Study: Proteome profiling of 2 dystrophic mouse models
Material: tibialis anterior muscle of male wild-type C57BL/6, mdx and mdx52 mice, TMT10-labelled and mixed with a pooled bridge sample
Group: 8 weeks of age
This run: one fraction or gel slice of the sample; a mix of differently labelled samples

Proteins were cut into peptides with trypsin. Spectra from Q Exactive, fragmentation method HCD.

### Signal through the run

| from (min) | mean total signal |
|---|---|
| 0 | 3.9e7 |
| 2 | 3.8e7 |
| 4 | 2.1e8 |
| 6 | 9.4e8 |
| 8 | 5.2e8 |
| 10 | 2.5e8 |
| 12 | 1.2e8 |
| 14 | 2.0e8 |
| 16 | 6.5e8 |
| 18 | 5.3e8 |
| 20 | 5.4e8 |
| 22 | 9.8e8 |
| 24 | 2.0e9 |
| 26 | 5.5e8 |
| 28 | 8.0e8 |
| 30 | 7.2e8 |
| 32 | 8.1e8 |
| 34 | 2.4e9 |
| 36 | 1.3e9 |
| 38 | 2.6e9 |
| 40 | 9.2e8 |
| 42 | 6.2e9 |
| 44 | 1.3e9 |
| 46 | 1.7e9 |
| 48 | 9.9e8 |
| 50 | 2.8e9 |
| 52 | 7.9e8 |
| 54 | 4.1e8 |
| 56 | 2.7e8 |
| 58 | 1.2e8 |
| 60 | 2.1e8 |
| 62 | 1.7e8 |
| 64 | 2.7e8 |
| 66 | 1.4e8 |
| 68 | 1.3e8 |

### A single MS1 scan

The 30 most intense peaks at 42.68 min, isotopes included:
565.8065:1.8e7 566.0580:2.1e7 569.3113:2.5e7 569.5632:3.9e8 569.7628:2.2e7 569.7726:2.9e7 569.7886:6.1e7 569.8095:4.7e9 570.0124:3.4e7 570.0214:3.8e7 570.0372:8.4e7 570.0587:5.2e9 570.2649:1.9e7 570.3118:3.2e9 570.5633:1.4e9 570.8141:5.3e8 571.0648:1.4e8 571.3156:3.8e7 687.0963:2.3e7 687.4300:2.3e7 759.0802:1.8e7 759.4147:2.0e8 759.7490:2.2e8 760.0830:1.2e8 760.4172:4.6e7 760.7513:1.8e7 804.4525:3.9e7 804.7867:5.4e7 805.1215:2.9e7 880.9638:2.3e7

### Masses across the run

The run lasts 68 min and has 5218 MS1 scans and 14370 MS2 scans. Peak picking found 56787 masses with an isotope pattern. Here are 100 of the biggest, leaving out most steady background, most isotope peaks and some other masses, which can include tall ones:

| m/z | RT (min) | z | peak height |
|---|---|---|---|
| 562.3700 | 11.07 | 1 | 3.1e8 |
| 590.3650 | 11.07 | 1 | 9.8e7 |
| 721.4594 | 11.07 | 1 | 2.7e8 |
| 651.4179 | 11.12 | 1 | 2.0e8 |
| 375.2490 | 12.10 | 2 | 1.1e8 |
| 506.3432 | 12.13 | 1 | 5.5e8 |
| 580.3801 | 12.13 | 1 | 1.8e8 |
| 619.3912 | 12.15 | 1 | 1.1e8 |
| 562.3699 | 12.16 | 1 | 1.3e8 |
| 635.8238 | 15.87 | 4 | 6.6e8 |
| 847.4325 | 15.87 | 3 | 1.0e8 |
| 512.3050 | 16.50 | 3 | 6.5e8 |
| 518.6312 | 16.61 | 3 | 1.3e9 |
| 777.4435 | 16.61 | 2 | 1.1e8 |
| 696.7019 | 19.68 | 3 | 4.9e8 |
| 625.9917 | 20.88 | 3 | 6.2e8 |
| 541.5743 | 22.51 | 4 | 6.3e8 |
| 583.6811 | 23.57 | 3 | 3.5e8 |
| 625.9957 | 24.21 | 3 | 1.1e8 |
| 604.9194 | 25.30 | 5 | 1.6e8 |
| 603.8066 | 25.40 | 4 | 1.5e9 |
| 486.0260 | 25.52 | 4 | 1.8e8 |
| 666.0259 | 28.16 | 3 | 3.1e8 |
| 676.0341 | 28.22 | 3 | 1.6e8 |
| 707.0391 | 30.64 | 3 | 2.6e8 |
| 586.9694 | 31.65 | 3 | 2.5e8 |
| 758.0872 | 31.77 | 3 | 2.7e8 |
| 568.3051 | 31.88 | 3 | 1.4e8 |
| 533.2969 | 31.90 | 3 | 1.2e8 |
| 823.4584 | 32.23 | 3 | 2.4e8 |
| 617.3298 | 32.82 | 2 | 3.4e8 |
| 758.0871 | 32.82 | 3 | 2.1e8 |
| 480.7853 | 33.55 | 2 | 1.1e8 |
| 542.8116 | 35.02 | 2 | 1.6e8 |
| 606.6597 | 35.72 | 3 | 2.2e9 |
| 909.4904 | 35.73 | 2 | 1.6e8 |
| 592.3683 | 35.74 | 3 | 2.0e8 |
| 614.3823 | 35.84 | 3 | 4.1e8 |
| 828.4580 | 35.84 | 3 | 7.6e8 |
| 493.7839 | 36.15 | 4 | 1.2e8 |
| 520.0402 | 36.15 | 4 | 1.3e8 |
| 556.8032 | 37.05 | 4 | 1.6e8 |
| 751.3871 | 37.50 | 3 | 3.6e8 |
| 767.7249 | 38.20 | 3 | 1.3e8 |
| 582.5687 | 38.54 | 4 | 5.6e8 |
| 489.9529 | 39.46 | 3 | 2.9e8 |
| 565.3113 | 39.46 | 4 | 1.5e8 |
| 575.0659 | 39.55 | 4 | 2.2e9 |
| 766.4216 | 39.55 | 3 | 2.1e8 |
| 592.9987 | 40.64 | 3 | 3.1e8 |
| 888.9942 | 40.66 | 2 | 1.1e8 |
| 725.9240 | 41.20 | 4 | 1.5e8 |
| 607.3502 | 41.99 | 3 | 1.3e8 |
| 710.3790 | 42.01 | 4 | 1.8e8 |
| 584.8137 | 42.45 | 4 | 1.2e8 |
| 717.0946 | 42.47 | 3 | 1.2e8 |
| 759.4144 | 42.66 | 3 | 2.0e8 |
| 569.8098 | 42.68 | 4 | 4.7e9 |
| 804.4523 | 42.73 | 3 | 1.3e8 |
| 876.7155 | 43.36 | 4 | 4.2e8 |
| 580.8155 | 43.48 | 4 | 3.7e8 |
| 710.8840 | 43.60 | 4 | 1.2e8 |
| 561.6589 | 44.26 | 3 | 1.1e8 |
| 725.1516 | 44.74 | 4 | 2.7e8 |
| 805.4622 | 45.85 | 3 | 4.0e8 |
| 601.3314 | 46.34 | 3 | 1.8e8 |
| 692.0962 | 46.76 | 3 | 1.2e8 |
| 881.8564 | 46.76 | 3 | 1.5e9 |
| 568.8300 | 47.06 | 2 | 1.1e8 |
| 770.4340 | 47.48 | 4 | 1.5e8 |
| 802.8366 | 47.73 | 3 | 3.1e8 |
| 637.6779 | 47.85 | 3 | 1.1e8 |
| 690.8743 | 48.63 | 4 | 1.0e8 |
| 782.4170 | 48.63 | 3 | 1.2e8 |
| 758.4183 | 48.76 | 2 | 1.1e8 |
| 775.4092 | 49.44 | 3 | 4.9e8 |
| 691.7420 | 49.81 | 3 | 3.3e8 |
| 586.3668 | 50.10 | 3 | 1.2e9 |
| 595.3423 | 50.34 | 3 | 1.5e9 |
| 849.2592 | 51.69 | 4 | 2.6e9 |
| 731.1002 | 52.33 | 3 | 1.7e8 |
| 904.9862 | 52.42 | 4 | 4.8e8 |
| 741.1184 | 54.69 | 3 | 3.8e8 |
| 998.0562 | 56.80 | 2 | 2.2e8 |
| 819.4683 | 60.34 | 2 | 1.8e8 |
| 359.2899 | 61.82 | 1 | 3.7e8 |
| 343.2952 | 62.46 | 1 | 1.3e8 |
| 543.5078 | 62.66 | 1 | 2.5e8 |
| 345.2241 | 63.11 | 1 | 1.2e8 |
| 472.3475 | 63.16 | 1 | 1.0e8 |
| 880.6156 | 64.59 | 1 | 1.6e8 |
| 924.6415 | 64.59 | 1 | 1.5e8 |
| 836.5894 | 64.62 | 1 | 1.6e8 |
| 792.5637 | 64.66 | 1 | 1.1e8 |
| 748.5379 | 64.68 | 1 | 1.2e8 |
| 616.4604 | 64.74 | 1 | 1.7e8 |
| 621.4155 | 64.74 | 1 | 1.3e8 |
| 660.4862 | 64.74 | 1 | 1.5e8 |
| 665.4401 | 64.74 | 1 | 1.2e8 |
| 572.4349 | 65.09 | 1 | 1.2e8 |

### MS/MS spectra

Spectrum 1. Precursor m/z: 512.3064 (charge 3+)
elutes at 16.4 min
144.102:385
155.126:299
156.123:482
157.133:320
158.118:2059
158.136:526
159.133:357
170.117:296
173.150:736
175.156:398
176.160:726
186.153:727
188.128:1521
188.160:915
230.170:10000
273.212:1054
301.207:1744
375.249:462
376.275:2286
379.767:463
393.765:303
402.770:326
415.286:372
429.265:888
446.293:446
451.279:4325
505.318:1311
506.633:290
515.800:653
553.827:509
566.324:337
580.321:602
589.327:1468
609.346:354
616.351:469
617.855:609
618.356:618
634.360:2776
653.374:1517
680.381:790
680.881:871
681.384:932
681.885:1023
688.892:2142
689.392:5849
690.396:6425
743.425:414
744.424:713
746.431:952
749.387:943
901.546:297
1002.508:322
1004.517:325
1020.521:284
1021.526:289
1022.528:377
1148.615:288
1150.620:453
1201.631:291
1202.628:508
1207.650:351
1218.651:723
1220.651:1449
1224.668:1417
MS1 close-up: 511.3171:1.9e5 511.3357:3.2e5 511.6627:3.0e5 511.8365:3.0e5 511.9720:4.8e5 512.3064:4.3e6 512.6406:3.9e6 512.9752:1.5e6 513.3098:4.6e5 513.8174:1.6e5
ID: [TMT6plex]-AQK[TMT6plex]DEEK[TMT6plex] (confident)
Annotated peaks:
376.28: y1
505.32: y2
634.36: y3
749.39: y4
553.83: y5(2+)
617.86: y6(2+)
301.21: b1
429.27: b2
393.77: b3(2+)
901.55: b4
451.28: b4(2+)
515.80: b5(2+)
580.32: b6(2+)
616.35: y3-H2O
609.35: y6-NH3(2+)
273.21: a1
506.63: precursor-NH3(3+)
230.17: cleaved tag
618.36: y6(2+) isotope

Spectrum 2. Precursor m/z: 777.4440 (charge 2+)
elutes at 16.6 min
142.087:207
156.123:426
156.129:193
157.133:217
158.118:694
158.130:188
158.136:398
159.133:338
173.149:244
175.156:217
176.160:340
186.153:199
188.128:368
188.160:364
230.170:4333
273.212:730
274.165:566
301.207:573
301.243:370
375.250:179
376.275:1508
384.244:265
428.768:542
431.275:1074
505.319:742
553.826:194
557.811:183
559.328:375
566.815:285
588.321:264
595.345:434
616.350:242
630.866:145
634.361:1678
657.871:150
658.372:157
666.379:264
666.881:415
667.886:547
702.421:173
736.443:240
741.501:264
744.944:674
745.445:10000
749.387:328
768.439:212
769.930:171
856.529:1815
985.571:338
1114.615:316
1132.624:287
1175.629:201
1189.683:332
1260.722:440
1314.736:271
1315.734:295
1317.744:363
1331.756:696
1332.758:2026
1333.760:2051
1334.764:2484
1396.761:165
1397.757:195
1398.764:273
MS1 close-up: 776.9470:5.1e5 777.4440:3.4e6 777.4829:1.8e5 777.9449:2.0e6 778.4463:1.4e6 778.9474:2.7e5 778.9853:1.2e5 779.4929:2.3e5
ID: [TMT6plex]-AM[Oxidation]K[TMT6plex]DEEK[TMT6plex] (probable)
Annotated peaks:
376.28: y1
505.32: y2
634.36: y3
749.39: y4
553.83: y5(2+)
301.21: b1
616.35: y3-H2O
1189.68: y6-CH4SO
384.24: b2-CH4SO
741.50: b3-CH4SO
856.53: b4-CH4SO
985.57: b5-CH4SO
1114.62: b6-CH4SO
273.21: a1
745.45: precursor-CH4SO(2+)
768.44: precursor-H2O(2+)
230.17: cleaved tag

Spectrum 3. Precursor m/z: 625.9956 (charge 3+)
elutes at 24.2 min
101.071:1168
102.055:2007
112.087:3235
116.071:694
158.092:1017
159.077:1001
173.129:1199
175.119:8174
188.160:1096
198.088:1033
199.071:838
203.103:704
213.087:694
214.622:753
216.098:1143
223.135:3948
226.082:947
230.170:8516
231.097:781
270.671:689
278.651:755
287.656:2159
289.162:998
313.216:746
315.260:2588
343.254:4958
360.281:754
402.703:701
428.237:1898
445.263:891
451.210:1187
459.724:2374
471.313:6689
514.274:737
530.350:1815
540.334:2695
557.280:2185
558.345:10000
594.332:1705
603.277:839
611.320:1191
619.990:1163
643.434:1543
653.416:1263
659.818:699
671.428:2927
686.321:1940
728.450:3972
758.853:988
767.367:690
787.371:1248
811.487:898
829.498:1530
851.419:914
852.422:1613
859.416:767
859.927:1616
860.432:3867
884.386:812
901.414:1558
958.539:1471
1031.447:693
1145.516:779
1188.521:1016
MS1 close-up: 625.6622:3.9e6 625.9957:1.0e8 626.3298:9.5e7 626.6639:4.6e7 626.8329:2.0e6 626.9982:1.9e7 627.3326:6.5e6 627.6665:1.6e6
ID: [TMT6plex]-LQSIGTENTEENRR (confident)
Annotated peaks:
175.12: y1
445.26: y3
223.14: y3(2+)
287.66: y4(2+)
402.70: y6(2+)
459.72: y7(2+)
603.28: y10(2+)
659.82: y11(2+)
767.37: y13(2+)
343.25: b1
471.31: b2
558.35: b3
671.43: b4
728.45: b5
829.50: b6
958.54: b7
158.09: y1-NH3
428.24: y3-NH3
214.62: y3-NH3(2+)
557.28: y4-NH3
278.65: y4-H2O(2+)
686.32: y5-NH3
787.37: y6-NH3
901.41: y7-NH3
451.21: y7-NH3(2+)
1188.52: y10-NH3
758.85: y13-NH3(2+)
540.33: b3-H2O
653.42: b4-H2O
811.49: b6-H2O
315.26: a1
530.35: a3
643.43: a4
619.99: precursor-H2O(3+)
159.08: internal-GT
198.09: internal-QS-H2O
203.10: internal-TE-CO
213.09: internal-TE-H2O
216.10: internal-QS
231.10: internal-TE
101.07: Q immonium
102.06: E immonium
112.09: R-NH3 immonium
230.17: cleaved tag

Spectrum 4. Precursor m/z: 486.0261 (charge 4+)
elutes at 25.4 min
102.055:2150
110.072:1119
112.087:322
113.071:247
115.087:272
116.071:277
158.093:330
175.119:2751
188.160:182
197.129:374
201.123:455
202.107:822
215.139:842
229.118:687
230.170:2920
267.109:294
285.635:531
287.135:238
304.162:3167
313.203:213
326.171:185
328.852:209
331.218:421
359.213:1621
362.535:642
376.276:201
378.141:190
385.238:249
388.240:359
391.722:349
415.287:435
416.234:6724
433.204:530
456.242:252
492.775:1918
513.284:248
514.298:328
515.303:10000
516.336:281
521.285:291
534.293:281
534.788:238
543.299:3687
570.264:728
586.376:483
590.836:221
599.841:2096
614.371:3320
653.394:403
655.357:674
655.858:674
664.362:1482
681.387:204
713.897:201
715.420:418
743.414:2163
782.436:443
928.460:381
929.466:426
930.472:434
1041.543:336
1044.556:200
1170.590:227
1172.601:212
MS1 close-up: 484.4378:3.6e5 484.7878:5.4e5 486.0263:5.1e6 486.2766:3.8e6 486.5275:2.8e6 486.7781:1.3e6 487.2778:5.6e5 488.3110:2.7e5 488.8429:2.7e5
ID: [TMT6plex]-EGVVEITGK[TMT6plex]HEER (confident)
Annotated peaks:
175.12: y1
304.16: y2
433.20: y3
570.26: y4
285.64: y4(2+)
492.78: y6(2+)
328.85: y6(3+)
543.30: y7(2+)
362.54: y7(3+)
599.84: y8(2+)
664.36: y9(2+)
713.90: y10(2+)
359.21: b1
416.23: b2
515.30: b3
614.37: b4
743.41: b5
158.09: y1-NH3
287.14: y2-NH3
534.29: y7-H2O(2+)
534.79: y7-NH3(2+)
590.84: y8-H2O(2+)
655.36: y9-H2O(2+)
331.22: a1
388.24: a2
586.38: a4
715.42: a5
197.13: internal-IT-H2O
201.12: internal-VE-CO
215.14: internal-IT
229.12: internal-VE
267.11: internal-HE
415.29: internal-GK[TMT6plex]
516.34: internal-TGK[TMT6plex]
653.39: internal-TGK[TMT6plex]H
681.39: internal-GK[TMT6plex]HE
102.06: E immonium
110.07: H immonium
112.09: R-NH3 immonium
230.17: cleaved tag
655.86: y9-H2O(2+) isotope

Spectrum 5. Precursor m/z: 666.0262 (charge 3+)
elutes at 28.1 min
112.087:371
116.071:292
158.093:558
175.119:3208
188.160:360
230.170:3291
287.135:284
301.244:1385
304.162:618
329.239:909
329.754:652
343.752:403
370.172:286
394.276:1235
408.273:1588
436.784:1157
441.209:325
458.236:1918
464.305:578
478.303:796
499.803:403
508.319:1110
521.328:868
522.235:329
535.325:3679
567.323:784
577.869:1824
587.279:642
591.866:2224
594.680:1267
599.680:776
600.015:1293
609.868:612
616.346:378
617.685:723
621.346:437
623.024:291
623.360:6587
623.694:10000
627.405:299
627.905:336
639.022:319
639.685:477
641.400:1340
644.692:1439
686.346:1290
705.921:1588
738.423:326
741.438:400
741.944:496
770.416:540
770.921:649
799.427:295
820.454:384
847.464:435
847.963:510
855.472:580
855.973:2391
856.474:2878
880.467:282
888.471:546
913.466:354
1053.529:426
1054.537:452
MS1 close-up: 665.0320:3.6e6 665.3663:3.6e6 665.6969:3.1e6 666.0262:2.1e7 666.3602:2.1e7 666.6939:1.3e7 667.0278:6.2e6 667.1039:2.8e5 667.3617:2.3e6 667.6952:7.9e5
ID: [TMT6plex]-VK[TMT6plex]EGM[Oxidation]NIVEAM[Oxidation]ER (confident)
Annotated peaks:
175.12: y1
304.16: y2
522.24: y4
329.24: b1
343.75: b2(2+)
408.27: b3(2+)
436.78: b4(2+)
567.32: b6(2+)
158.09: y1-NH3
287.14: y2-NH3
458.24: y4-CH4SO
587.28: y5-CH4SO
686.35: y6-CH4SO
799.43: y7-CH4SO
301.24: a1
644.69: precursor-CH4SO(3+)
112.09: R-NH3 immonium
230.17: cleaved tag

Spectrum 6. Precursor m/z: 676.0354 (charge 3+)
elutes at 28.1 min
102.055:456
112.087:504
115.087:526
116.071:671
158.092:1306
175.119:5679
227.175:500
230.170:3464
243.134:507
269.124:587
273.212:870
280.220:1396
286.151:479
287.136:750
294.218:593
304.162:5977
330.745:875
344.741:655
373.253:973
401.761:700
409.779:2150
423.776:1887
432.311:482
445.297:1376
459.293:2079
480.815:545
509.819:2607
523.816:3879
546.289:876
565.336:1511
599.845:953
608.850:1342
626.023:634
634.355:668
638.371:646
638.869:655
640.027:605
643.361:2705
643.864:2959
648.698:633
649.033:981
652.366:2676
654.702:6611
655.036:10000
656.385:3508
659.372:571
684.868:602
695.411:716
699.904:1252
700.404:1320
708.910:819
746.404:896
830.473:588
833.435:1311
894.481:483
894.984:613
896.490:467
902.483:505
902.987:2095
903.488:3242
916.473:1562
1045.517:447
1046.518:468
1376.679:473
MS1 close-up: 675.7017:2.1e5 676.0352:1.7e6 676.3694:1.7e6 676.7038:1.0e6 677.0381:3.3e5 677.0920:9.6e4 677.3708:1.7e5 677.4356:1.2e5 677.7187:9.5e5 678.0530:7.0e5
ID: [TMT6plex]-K[TMT6plex]TGTAEM[Oxidation]SSILEER (confident)
Annotated peaks:
175.12: y1
304.16: y2
546.29: y4
659.37: y5
746.40: y6
833.44: y7
294.22: b1(2+)
344.74: b2(2+)
373.25: b3(2+)
423.78: b4(2+)
459.29: b5(2+)
523.82: b6(2+)
158.09: y1-NH3
286.15: y2-H2O
287.14: y2-NH3
916.47: y8-CH4SO
1045.52: y9-CH4SO
654.70: precursor-CH4SO(3+)
102.06: E immonium
112.09: R-NH3 immonium
230.17: cleaved tag
655.04: precursor-CH4SO(3+) isotope
1046.52: y9-CH4SO isotope

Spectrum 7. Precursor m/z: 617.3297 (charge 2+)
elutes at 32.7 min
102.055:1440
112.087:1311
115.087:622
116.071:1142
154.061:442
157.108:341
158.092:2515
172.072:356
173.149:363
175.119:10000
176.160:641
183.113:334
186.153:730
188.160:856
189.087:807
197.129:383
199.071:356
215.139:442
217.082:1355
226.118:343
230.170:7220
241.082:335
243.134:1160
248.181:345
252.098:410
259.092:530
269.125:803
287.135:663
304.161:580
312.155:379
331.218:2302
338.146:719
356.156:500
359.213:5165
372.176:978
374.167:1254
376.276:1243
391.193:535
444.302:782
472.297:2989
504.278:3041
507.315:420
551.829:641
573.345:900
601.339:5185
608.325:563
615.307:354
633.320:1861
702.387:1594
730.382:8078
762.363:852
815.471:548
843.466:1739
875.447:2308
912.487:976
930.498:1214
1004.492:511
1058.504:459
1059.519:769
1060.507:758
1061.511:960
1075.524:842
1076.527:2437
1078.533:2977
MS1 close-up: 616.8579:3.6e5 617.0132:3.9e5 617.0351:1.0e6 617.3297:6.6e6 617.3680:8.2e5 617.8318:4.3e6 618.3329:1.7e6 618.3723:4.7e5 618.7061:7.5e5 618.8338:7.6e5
ID: [TMT6plex]-ELEEISER (possible) or [TMT6plex]-ELEELSER (possible)
I/L variants: identical fragment masses.
Annotated peaks for the leading candidate:
175.12: y1
304.16: y2
391.19: y3
504.28: y4
633.32: y5
762.36: y6
875.45: y7
359.21: b1
472.30: b2
601.34: b3
730.38: b4
843.47: b5
930.50: b6
157.11: y1-H2O
158.09: y1-NH3
287.14: y2-NH3
374.17: y3-NH3
615.31: y5-H2O
912.49: b6-H2O
331.22: a1
444.30: a2
573.35: a3
702.39: a4
815.47: a5
608.33: precursor-H2O(2+)
189.09: internal-SE-CO
199.07: internal-SE-H2O
215.14: internal-LE-CO
217.08: internal-SE
241.08: internal-EE-H2O
243.13: internal-LE
259.09: internal-EE
372.18: internal-LEE
102.06: E immonium
112.09: R-NH3 immonium
230.17: cleaved tag

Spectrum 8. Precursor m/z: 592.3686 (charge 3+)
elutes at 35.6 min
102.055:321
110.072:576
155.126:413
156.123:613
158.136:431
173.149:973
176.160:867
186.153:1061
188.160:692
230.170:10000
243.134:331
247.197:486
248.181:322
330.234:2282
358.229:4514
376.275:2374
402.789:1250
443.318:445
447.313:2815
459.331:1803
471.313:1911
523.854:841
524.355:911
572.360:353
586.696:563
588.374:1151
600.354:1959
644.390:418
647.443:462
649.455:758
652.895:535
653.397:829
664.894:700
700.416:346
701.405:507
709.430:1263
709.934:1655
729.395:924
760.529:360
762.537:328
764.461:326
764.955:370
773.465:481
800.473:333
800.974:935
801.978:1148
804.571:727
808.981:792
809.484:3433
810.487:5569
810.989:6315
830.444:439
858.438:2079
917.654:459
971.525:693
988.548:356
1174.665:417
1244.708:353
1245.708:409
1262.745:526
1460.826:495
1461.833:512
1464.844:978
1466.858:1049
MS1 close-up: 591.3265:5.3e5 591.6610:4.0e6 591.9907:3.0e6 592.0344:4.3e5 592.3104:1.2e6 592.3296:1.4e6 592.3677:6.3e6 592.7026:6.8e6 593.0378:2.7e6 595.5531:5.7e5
ID: [TMT6plex]-QLEEEIK[TMT6plex]AK[TMT6plex] (confident)
Annotated peaks:
376.28: y1
447.31: y2
804.57: y3
402.79: y3(2+)
917.65: y4
459.33: y4(2+)
523.85: y5(2+)
588.37: y6(2+)
652.90: y7(2+)
709.43: y8(2+)
358.23: b1
471.31: b2
600.35: b3
729.40: b4
858.44: b5
971.53: b6
664.89: b7(2+)
700.42: b8(2+)
330.23: a1
443.32: a2
572.36: a3
701.41: a4
830.44: a5
586.70: precursor-NH3(3+)
102.06: E immonium
230.17: cleaved tag
524.36: y5(2+) isotope
653.40: y7(2+) isotope
709.93: y8(2+) isotope

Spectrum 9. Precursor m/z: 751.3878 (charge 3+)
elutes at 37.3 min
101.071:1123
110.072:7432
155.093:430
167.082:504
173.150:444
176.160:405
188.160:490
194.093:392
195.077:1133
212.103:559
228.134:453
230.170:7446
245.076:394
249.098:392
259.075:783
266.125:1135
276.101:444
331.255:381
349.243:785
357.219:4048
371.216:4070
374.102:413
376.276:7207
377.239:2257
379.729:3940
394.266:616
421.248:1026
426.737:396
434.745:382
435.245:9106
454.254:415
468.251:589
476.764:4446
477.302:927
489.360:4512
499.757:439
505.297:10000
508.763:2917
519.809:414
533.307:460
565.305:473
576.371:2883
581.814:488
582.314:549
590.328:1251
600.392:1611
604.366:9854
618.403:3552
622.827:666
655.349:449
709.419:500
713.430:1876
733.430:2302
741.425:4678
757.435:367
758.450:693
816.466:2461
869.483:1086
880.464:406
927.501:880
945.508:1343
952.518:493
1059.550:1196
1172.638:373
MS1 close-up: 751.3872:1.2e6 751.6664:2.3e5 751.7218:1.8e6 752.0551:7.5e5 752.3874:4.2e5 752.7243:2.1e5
ID: [TMT6plex]-FQVHQM[Oxidation]LNEM[Oxidation]DELK[TMT6plex] (confident)
Annotated peaks:
376.28: y1
489.36: y2
618.40: y3
733.43: y4
880.46: y5
377.24: b1
505.30: b2
604.37: b3
741.43: b4
371.22: b4(2+)
869.48: b5
435.25: b5(2+)
508.76: b6(2+)
565.31: b7(2+)
600.39: y3-H2O
816.47: y5-CH4SO
945.51: y6-CH4SO
1059.55: y7-CH4SO
1172.64: y8-CH4SO
952.52: b6-CH4SO
499.76: b6-H2O(2+)
349.24: a1
477.30: a2
576.37: a3
713.43: a4
228.13: internal-QV
245.08: internal-DE
266.13: internal-HQ
276.10: internal-QM[Oxidation]
101.07: Q immonium
110.07: H immonium
230.17: cleaved tag

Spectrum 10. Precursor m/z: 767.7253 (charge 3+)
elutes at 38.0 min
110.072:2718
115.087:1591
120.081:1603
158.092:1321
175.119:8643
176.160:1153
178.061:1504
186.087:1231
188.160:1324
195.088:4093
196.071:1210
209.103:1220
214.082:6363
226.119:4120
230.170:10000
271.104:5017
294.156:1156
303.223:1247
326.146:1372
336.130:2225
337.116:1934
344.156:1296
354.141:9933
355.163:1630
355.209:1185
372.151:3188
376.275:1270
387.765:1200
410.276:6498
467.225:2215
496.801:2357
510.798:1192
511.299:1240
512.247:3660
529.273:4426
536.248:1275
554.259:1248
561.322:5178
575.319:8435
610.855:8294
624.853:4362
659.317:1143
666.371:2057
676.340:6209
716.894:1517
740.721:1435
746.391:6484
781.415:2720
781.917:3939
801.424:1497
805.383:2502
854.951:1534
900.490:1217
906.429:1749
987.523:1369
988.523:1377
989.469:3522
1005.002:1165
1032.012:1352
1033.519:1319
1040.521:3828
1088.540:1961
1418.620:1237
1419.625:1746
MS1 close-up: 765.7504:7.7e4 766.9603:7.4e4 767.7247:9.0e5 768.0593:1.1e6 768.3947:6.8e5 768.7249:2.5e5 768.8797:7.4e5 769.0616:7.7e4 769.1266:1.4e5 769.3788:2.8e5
ID: [TMT6plex]-TNK[TMT6plex]W[Dioxidation]EVM[Oxidation]TEFPQER (probable)
Annotated peaks:
175.12: y1
529.27: y4
676.34: y5
805.38: y6
906.43: y7
510.80: b4(2+)
575.32: b5(2+)
624.85: b6(2+)
158.09: y1-NH3
512.25: y4-NH3
659.32: y5-NH3
989.47: y8-CH4SO
1088.54: y9-CH4SO
303.22: a1
746.39: precursor-CH4SO(3+)
355.16: internal-PQE
120.08: F immonium
230.17: cleaved tag
511.30: b4(2+) isotope

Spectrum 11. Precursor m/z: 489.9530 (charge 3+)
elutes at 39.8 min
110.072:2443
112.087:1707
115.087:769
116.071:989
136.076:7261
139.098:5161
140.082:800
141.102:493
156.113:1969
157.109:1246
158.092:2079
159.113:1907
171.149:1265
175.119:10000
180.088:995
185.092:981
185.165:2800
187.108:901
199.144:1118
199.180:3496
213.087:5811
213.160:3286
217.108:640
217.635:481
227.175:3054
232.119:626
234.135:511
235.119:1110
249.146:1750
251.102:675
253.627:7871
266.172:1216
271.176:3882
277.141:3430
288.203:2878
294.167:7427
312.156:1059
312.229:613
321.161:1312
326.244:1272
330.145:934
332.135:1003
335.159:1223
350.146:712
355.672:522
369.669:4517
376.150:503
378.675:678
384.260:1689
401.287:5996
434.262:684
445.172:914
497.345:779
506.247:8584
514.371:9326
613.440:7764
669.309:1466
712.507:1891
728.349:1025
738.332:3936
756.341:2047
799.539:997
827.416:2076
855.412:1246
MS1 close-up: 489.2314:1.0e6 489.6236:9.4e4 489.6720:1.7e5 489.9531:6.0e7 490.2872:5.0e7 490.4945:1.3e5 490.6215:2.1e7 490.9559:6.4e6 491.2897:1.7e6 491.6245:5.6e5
ID: RHPDYSVVLLLR (confident)
Annotated peaks:
175.12: y1
288.20: y2
401.29: y3
514.37: y4
613.44: y5
712.51: y6
799.54: y7
294.17: b2
506.25: b4
253.63: b4(2+)
669.31: b5
335.16: b5(2+)
756.34: b6
378.68: b6(2+)
855.41: b7
157.11: y1-H2O
158.09: y1-NH3
271.18: y2-NH3
384.26: y3-NH3
497.35: y4-NH3
277.14: b2-NH3
187.11: b3-H2O(2+)
738.33: b6-H2O
369.67: b6-H2O(2+)
266.17: a2
728.35: a6
827.42: a7
171.15: internal-VV-CO
185.09: internal-PD-CO
185.17: internal-VL-CO
199.14: internal-VV
199.18: internal-LL-CO
213.09: internal-PD
213.16: internal-VL
227.18: internal-LL
235.12: internal-HP
251.10: internal-YS
312.23: internal-VVL
326.24: internal-VLL
350.15: internal-HPD
376.15: internal-PDY
110.07: H immonium
112.09: R-NH3 immonium
136.08: Y immonium

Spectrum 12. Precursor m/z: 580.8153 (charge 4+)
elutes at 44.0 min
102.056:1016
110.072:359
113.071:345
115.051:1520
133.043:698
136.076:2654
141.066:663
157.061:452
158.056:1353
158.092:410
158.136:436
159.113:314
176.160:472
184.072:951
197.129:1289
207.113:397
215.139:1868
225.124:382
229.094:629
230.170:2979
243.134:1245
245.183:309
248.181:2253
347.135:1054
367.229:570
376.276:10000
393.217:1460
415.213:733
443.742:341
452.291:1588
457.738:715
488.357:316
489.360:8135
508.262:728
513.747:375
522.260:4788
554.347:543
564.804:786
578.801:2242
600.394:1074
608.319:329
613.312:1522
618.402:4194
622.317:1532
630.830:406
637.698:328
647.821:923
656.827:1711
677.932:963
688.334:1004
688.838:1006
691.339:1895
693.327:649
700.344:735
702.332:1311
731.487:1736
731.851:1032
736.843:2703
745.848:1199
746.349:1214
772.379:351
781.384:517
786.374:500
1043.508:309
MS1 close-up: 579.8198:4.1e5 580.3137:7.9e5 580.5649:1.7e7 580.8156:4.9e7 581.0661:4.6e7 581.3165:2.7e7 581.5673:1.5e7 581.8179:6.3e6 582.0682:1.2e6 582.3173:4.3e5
ID: [TMT6plex]-HFRDEELSC[Carbamidomethyl]SVLELK[TMT6plex] (confident)
Annotated peaks:
376.28: y1
489.36: y2
245.18: y2(2+)
618.40: y3
731.49: y4
367.23: b1
393.22: b4(2+)
457.74: b5(2+)
1043.51: b6
522.26: b6(2+)
578.80: b7(2+)
622.32: b8(2+)
415.21: b8(3+)
702.33: b9(2+)
745.85: b10(2+)
600.39: y3-H2O
513.75: b6-NH3(2+)
613.31: b8-H2O(2+)
693.33: b9-H2O(2+)
736.84: b10-H2O(2+)
786.37: b11-H2O(2+)
215.14: internal-EL-CO
225.12: internal-EL-H2O
243.13: internal-EL
102.06: E immonium
110.07: H immonium
133.04: C(cam) immonium
230.17: cleaved tag
746.35: b10(2+) isotope

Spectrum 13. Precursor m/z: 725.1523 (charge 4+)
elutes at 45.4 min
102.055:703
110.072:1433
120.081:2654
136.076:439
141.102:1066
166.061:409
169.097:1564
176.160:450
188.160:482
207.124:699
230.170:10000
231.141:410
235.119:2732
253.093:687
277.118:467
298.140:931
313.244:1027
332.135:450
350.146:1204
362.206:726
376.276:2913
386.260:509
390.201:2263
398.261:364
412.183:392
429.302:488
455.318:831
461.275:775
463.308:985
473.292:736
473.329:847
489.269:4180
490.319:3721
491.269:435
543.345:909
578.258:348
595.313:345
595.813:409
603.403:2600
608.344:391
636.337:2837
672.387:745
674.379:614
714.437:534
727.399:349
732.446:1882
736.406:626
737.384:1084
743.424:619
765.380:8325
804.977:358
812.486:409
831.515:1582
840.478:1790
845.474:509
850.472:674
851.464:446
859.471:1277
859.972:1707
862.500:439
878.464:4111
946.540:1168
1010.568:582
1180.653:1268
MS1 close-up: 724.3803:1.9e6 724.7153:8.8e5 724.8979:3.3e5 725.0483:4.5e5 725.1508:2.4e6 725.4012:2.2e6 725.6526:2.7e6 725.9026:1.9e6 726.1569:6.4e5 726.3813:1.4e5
ID: [TMT6plex]-C[Carbamidomethyl]VFELPAENAK[TMT6plex]PHDVEINK[TMT6plex] (confident)
Annotated peaks:
376.28: y1
490.32: y2
603.40: y3
732.45: y4
831.52: y5
946.54: y6
1180.65: y8
804.98: y10(2+)
1010.57: y14(2+)
390.20: b1
489.27: b2
636.34: b3
765.38: b4
878.46: b5
859.47: b11(2+)
473.29: y2-NH3
714.44: y4-H2O
850.47: b11-H2O(2+)
362.21: a1
461.28: a2
608.34: a3
737.38: a4
141.10: internal-PA-CO
169.10: internal-PA
207.12: internal-PH-CO
235.12: internal-PH
253.09: internal-HD
277.12: internal-FE
298.14: internal-PAE
350.15: internal-PHD
412.18: internal-PAEN
429.30: internal-AK[TMT6plex]
455.32: internal-K[TMT6plex]P
543.35: internal-NAK[TMT6plex]
578.26: internal-PHDVE
672.39: internal-ENAK[TMT6plex]
840.48: internal-PAENAK[TMT6plex]
102.06: E immonium
110.07: H immonium
120.08: F immonium
230.17: cleaved tag
859.97: b11(2+) isotope

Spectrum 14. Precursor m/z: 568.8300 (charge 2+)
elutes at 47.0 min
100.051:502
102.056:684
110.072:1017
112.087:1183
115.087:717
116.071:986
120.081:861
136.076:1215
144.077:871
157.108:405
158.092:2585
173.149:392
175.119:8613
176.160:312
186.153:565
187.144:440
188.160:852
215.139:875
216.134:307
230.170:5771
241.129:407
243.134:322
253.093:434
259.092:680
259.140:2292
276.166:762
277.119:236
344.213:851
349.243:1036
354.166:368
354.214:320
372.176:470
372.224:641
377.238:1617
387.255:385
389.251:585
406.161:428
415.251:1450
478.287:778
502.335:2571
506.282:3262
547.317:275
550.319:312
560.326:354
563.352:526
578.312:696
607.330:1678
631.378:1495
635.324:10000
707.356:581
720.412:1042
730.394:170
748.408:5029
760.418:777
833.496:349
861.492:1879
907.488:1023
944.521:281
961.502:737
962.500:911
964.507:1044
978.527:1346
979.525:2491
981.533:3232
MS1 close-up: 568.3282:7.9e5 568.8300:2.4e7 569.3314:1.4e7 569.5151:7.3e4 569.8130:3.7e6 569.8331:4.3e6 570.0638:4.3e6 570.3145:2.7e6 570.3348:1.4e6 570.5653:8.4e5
ID: [TMT6plex]-FEEILTR (confident)
Annotated peaks:
175.12: y1
276.17: y2
389.25: y3
502.34: y4
631.38: y5
760.42: y6
377.24: b1
506.28: b2
635.32: b3
748.41: b4
861.49: b5
157.11: y1-H2O
158.09: y1-NH3
259.14: y2-NH3
372.22: y3-NH3
730.39: b4-H2O
944.52: b6-H2O
349.24: a1
478.29: a2
607.33: a3
720.41: a4
833.50: a5
187.14: internal-LT-CO
215.14: internal-LT
243.13: internal-EI
259.09: internal-EE
354.17: internal-EEI-H2O
372.18: internal-EEI
102.06: E immonium
112.09: R-NH3 immonium
120.08: F immonium
230.17: cleaved tag

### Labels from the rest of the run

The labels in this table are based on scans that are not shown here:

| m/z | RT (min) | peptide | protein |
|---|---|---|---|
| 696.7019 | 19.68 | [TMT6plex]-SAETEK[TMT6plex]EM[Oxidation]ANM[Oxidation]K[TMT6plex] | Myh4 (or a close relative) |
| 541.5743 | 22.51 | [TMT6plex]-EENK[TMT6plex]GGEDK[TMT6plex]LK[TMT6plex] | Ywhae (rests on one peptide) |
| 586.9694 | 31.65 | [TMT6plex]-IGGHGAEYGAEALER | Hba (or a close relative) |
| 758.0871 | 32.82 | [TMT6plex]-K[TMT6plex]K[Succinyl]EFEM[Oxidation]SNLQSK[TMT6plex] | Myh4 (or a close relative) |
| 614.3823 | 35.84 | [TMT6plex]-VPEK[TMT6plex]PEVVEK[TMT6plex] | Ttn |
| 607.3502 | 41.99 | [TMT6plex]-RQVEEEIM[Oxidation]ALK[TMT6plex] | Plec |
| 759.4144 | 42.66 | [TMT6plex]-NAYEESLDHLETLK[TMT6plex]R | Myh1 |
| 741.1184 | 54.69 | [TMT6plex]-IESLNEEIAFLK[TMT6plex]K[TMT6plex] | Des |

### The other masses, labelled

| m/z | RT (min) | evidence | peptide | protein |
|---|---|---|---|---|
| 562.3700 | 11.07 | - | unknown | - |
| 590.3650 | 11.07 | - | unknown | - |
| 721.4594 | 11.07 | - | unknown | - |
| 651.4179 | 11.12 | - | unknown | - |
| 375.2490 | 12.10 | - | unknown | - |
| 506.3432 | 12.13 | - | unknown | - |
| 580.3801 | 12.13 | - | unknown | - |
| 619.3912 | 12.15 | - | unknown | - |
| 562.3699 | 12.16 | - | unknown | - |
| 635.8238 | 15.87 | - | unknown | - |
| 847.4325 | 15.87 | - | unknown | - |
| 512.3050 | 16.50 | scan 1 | [TMT6plex]-AQK[TMT6plex]DEEK[TMT6plex] | Tpm1 |
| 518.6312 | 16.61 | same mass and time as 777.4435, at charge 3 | [TMT6plex]-AM[Oxidation]K[TMT6plex]DEEK[TMT6plex] | Tpm2 (or a close relative) |
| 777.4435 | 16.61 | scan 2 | [TMT6plex]-AM[Oxidation]K[TMT6plex]DEEK[TMT6plex] | Tpm2 (or a close relative) |
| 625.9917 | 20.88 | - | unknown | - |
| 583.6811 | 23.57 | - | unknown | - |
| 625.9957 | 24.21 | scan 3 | [TMT6plex]-LQSIGTENTEENRR | Aldoa |
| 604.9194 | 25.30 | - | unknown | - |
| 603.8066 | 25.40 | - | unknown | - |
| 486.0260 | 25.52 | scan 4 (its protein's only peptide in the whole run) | [TMT6plex]-EGVVEITGK[TMT6plex]HEER | Hspb1 (rests on one peptide) |
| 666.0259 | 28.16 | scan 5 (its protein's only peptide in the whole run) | [TMT6plex]-VK[TMT6plex]EGM[Oxidation]NIVEAM[Oxidation]ER | Ppia (rests on one peptide) |
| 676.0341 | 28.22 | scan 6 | [TMT6plex]-K[TMT6plex]TGTAEM[Oxidation]SSILEER | Atp5f1a |
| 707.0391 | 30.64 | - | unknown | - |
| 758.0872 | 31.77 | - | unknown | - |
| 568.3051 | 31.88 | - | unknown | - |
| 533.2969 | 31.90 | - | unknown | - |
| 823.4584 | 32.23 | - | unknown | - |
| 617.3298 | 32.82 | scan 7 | [TMT6plex]-ELEEISER (I or L uncertain) | Myh4 (or a close relative) |
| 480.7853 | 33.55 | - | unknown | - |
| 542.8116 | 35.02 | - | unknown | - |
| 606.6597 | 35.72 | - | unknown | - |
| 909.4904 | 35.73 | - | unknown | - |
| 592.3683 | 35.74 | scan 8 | [TMT6plex]-QLEEEIK[TMT6plex]AK[TMT6plex] | Myh1 |
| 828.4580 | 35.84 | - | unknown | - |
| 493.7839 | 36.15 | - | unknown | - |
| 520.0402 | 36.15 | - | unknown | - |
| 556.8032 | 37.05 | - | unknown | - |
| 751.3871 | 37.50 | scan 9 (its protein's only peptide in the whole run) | [TMT6plex]-FQVHQM[Oxidation]LNEM[Oxidation]DELK[TMT6plex] | Ampd1 (rests on one peptide) |
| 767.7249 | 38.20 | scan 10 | [TMT6plex]-TNK[TMT6plex]W[Dioxidation]EVM[Oxidation]TEFPQER | Klhl41 |
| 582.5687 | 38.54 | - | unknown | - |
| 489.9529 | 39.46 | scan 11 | RHPDYSVVLLLR | ALB of Homo sapiens, a contaminant |
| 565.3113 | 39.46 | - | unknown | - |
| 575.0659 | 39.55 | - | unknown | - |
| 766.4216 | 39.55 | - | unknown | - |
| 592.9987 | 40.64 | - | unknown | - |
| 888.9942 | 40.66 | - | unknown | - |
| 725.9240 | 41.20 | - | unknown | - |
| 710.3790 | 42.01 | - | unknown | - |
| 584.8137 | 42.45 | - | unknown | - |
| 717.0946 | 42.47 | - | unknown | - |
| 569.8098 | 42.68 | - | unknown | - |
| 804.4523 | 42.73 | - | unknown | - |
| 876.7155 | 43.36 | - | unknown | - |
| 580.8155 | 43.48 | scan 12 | [TMT6plex]-HFRDEELSC[Carbamidomethyl]SVLELK[TMT6plex] | Serpina3k (or a close relative) |
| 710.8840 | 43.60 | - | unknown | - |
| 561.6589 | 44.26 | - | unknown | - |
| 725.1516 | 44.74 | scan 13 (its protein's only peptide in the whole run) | [TMT6plex]-C[Carbamidomethyl]VFELPAENAK[TMT6plex]PHDVEINK[TMT6plex] | Vapb (rests on one peptide) |
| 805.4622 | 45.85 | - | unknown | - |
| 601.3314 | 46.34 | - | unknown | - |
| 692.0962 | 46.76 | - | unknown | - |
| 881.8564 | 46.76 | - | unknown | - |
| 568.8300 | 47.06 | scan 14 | [TMT6plex]-FEEILTR | Ckm |
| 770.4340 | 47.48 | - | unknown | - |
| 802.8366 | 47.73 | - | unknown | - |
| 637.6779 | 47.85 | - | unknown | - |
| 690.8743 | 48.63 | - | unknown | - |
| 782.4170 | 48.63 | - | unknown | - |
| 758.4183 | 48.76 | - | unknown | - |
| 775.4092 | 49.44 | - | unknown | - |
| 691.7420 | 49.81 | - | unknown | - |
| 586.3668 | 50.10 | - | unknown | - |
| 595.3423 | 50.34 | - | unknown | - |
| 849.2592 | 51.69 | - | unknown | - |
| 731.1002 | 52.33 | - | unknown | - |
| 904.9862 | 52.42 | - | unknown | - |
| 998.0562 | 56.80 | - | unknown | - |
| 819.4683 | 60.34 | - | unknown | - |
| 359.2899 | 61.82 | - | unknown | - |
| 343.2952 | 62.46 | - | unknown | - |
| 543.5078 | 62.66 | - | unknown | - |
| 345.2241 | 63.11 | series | likely an ethoxylated polymer, in a series with steps of C2H4O | - |
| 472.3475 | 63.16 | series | likely an ethoxylated polymer, in a series with steps of C2H4O | - |
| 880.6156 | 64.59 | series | likely an ethoxylated polymer, in a series with steps of C2H4O | - |
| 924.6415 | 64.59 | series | likely an ethoxylated polymer, in a series with steps of C2H4O | - |
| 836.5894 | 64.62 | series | likely an ethoxylated polymer, in a series with steps of C2H4O | - |
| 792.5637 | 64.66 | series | likely an ethoxylated polymer, in a series with steps of C2H4O | - |
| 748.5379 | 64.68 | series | likely an ethoxylated polymer, in a series with steps of C2H4O | - |
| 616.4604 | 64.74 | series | likely an ethoxylated polymer, in a series with steps of C2H4O | - |
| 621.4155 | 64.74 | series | likely an ethoxylated polymer, in a series with steps of C2H4O | - |
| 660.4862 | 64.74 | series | likely an ethoxylated polymer, in a series with steps of C2H4O | - |
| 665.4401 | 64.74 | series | likely an ethoxylated polymer, in a series with steps of C2H4O | - |
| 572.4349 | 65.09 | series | likely an ethoxylated polymer, in a series with steps of C2H4O | - |

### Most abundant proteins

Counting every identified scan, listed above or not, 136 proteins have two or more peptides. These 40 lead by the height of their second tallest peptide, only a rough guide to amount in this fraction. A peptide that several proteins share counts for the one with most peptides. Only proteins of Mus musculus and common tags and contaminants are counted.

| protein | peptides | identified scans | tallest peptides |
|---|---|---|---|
| Myosin-4 (Myh4, Q5SX39) | 107 | 163 | 4.9e8 3.4e8 2.1e8 |
| Tropomyosin alpha-1 chain (Tpm1, P58771) | 19 | 29 | 6.5e8 2.4e8 3.7e7 |
| Myosin-1 (Myh1, Q5SX40) | 40 | 71 | 2.0e8 2.0e8 1.5e7 |
| Actin, aortic smooth muscle (Acta2, P62737) (or a close relative) | 19 | 33 | 8.0e8 2.0e8 3.6e7 |
| Tropomyosin beta chain (Tpm2, P58774) | 25 | 39 | 1.1e8 8.9e7 7.5e7 |
| Desmin (Des, P31001) | 5 | 8 | 3.8e8 5.4e7 1.2e7 |
| Fructose-bisphosphate aldolase A (Aldoa, P05064) | 16 | 21 | 1.1e8 4.8e7 1.5e7 |
| Myosin regulatory light chain 11 (Myl11, P97457) | 13 | 19 | 5.4e7 4.3e7 3.6e7 |
| Titin (Ttn, A2ASS6) | 179 | 205 | 4.1e8 4.1e7 3.0e7 |
| Nebulin (Neb, A0A571BF58) | 31 | 37 | 6.1e7 4.0e7 6.3e6 |
| Kinectin (Ktn1, Q61595) | 5 | 6 | 5.5e7 4.0e7 3.7e6 |
| Plectin (Plec, Q9QXS1) | 16 | 18 | 1.3e8 3.4e7 5.5e6 |
| Myosin light chain 1/3, skeletal muscle isoform (Myl1, P05977) | 15 | 17 | 6.0e7 3.3e7 1.8e7 |
| Calsequestrin-1 (Casq1, O09165) | 10 | 14 | 4.7e7 2.8e7 9.6e6 |
| Alpha-actinin-3 (Actn3, O88990) | 22 | 23 | 1.5e7 1.5e7 4.4e6 |
| 60 kDa heat shock protein, mitochondrial (Hspd1, P63038) | 2 | 3 | 2.3e7 1.5e7 |
| ATP synthase F(1) complex subunit alpha, mitochondrial (Atp5f1a, Q03265) | 14 | 18 | 1.6e8 1.3e7 4.1e6 |
| Hemoglobin subunit beta-1 (Hbb-b1, P02088) | 5 | 6 | 1.2e7 1.1e7 3.7e6 |
| Creatine kinase M-type (Ckm, P07310) | 16 | 20 | 1.1e8 8.7e6 3.7e6 |
| Troponin T, fast skeletal muscle (Tnnt3, Q9QZ47) | 11 | 16 | 1.9e7 8.7e6 6.4e6 |
| Pyruvate kinase PKM (Pkm, P52480) | 8 | 8 | 1.3e7 8.5e6 2.8e6 |
| Sarcoplasmic/endoplasmic reticulum calcium ATPase 1 (Atp2a1, Q8R429) | 29 | 31 | 8.8e6 8.4e6 6.7e6 |
| Beta-enolase (Eno3, P21550) | 15 | 17 | 9.4e6 8.1e6 6.6e6 |
| Phosphoglycerate kinase 1 (Pgk1, P09411) | 6 | 8 | 3.7e7 6.8e6 3.1e6 |
| Heat shock cognate 71 kDa protein (Hspa8, P63017) | 7 | 7 | 1.1e7 6.8e6 2.5e6 |
| Protein diaphanous homolog 1 (Diaph1, O08808) | 2 | 2 | 6.4e6 5.8e6 |
| Electron transfer flavoprotein subunit beta (Etfb, Q9DCW4) | 3 | 3 | 1.1e7 5.6e6 4.8e5 |
| Troponin C, skeletal muscle (Tnnc2, P20801) | 4 | 7 | 8.4e6 5.5e6 2.7e6 |
| Cardiomyopathy-associated protein 5 (Cmya5, E9QLJ0) | 6 | 9 | 6.2e6 5.3e6 3.4e6 |
| ADP/ATP translocase 1 (Slc25a4, P48962) | 5 | 5 | 5.5e6 5.3e6 2.9e6 |
| ATP synthase F(1) complex catalytic subunit beta, mitochondrial (Atp5f1b, P56480) | 16 | 16 | 1.0e7 5.0e6 2.9e6 |
| ATP-binding cassette sub-family F member 2 (Abcf2, Q99LE6) | 2 | 2 | 3.1e7 4.9e6 |
| Albumin (Alb, P07724) | 14 | 16 | 7.4e6 4.7e6 4.6e6 |
| Glycogen phosphorylase, muscle form (Pygm, Q9WUB3) | 18 | 18 | 4.8e6 4.6e6 3.8e6 |
| Parvalbumin alpha (Pvalb, P32848) | 9 | 12 | 4.6e6 4.6e6 4.1e6 |
| Protein Hook homolog 3 (Hook3, Q8BUK6) | 3 | 3 | 6.6e6 4.6e6 6.6e5 |
| Glyceraldehyde-3-phosphate dehydrogenase (Gapdh, P16858) | 9 | 10 | 7.3e6 4.5e6 4.2e6 |
| Ryanodine receptor 1 (Ryr1, E9PZQ0) | 5 | 6 | 9.4e6 4.5e6 1.5e6 |
| Phosphoglycerate mutase 2 (Pgam2, O70250) | 7 | 9 | 1.5e7 4.0e6 3.5e6 |
| Myosin-2 (Myh2, G3UW82) | 9 | 11 | 3.9e7 3.9e6 1.2e6 |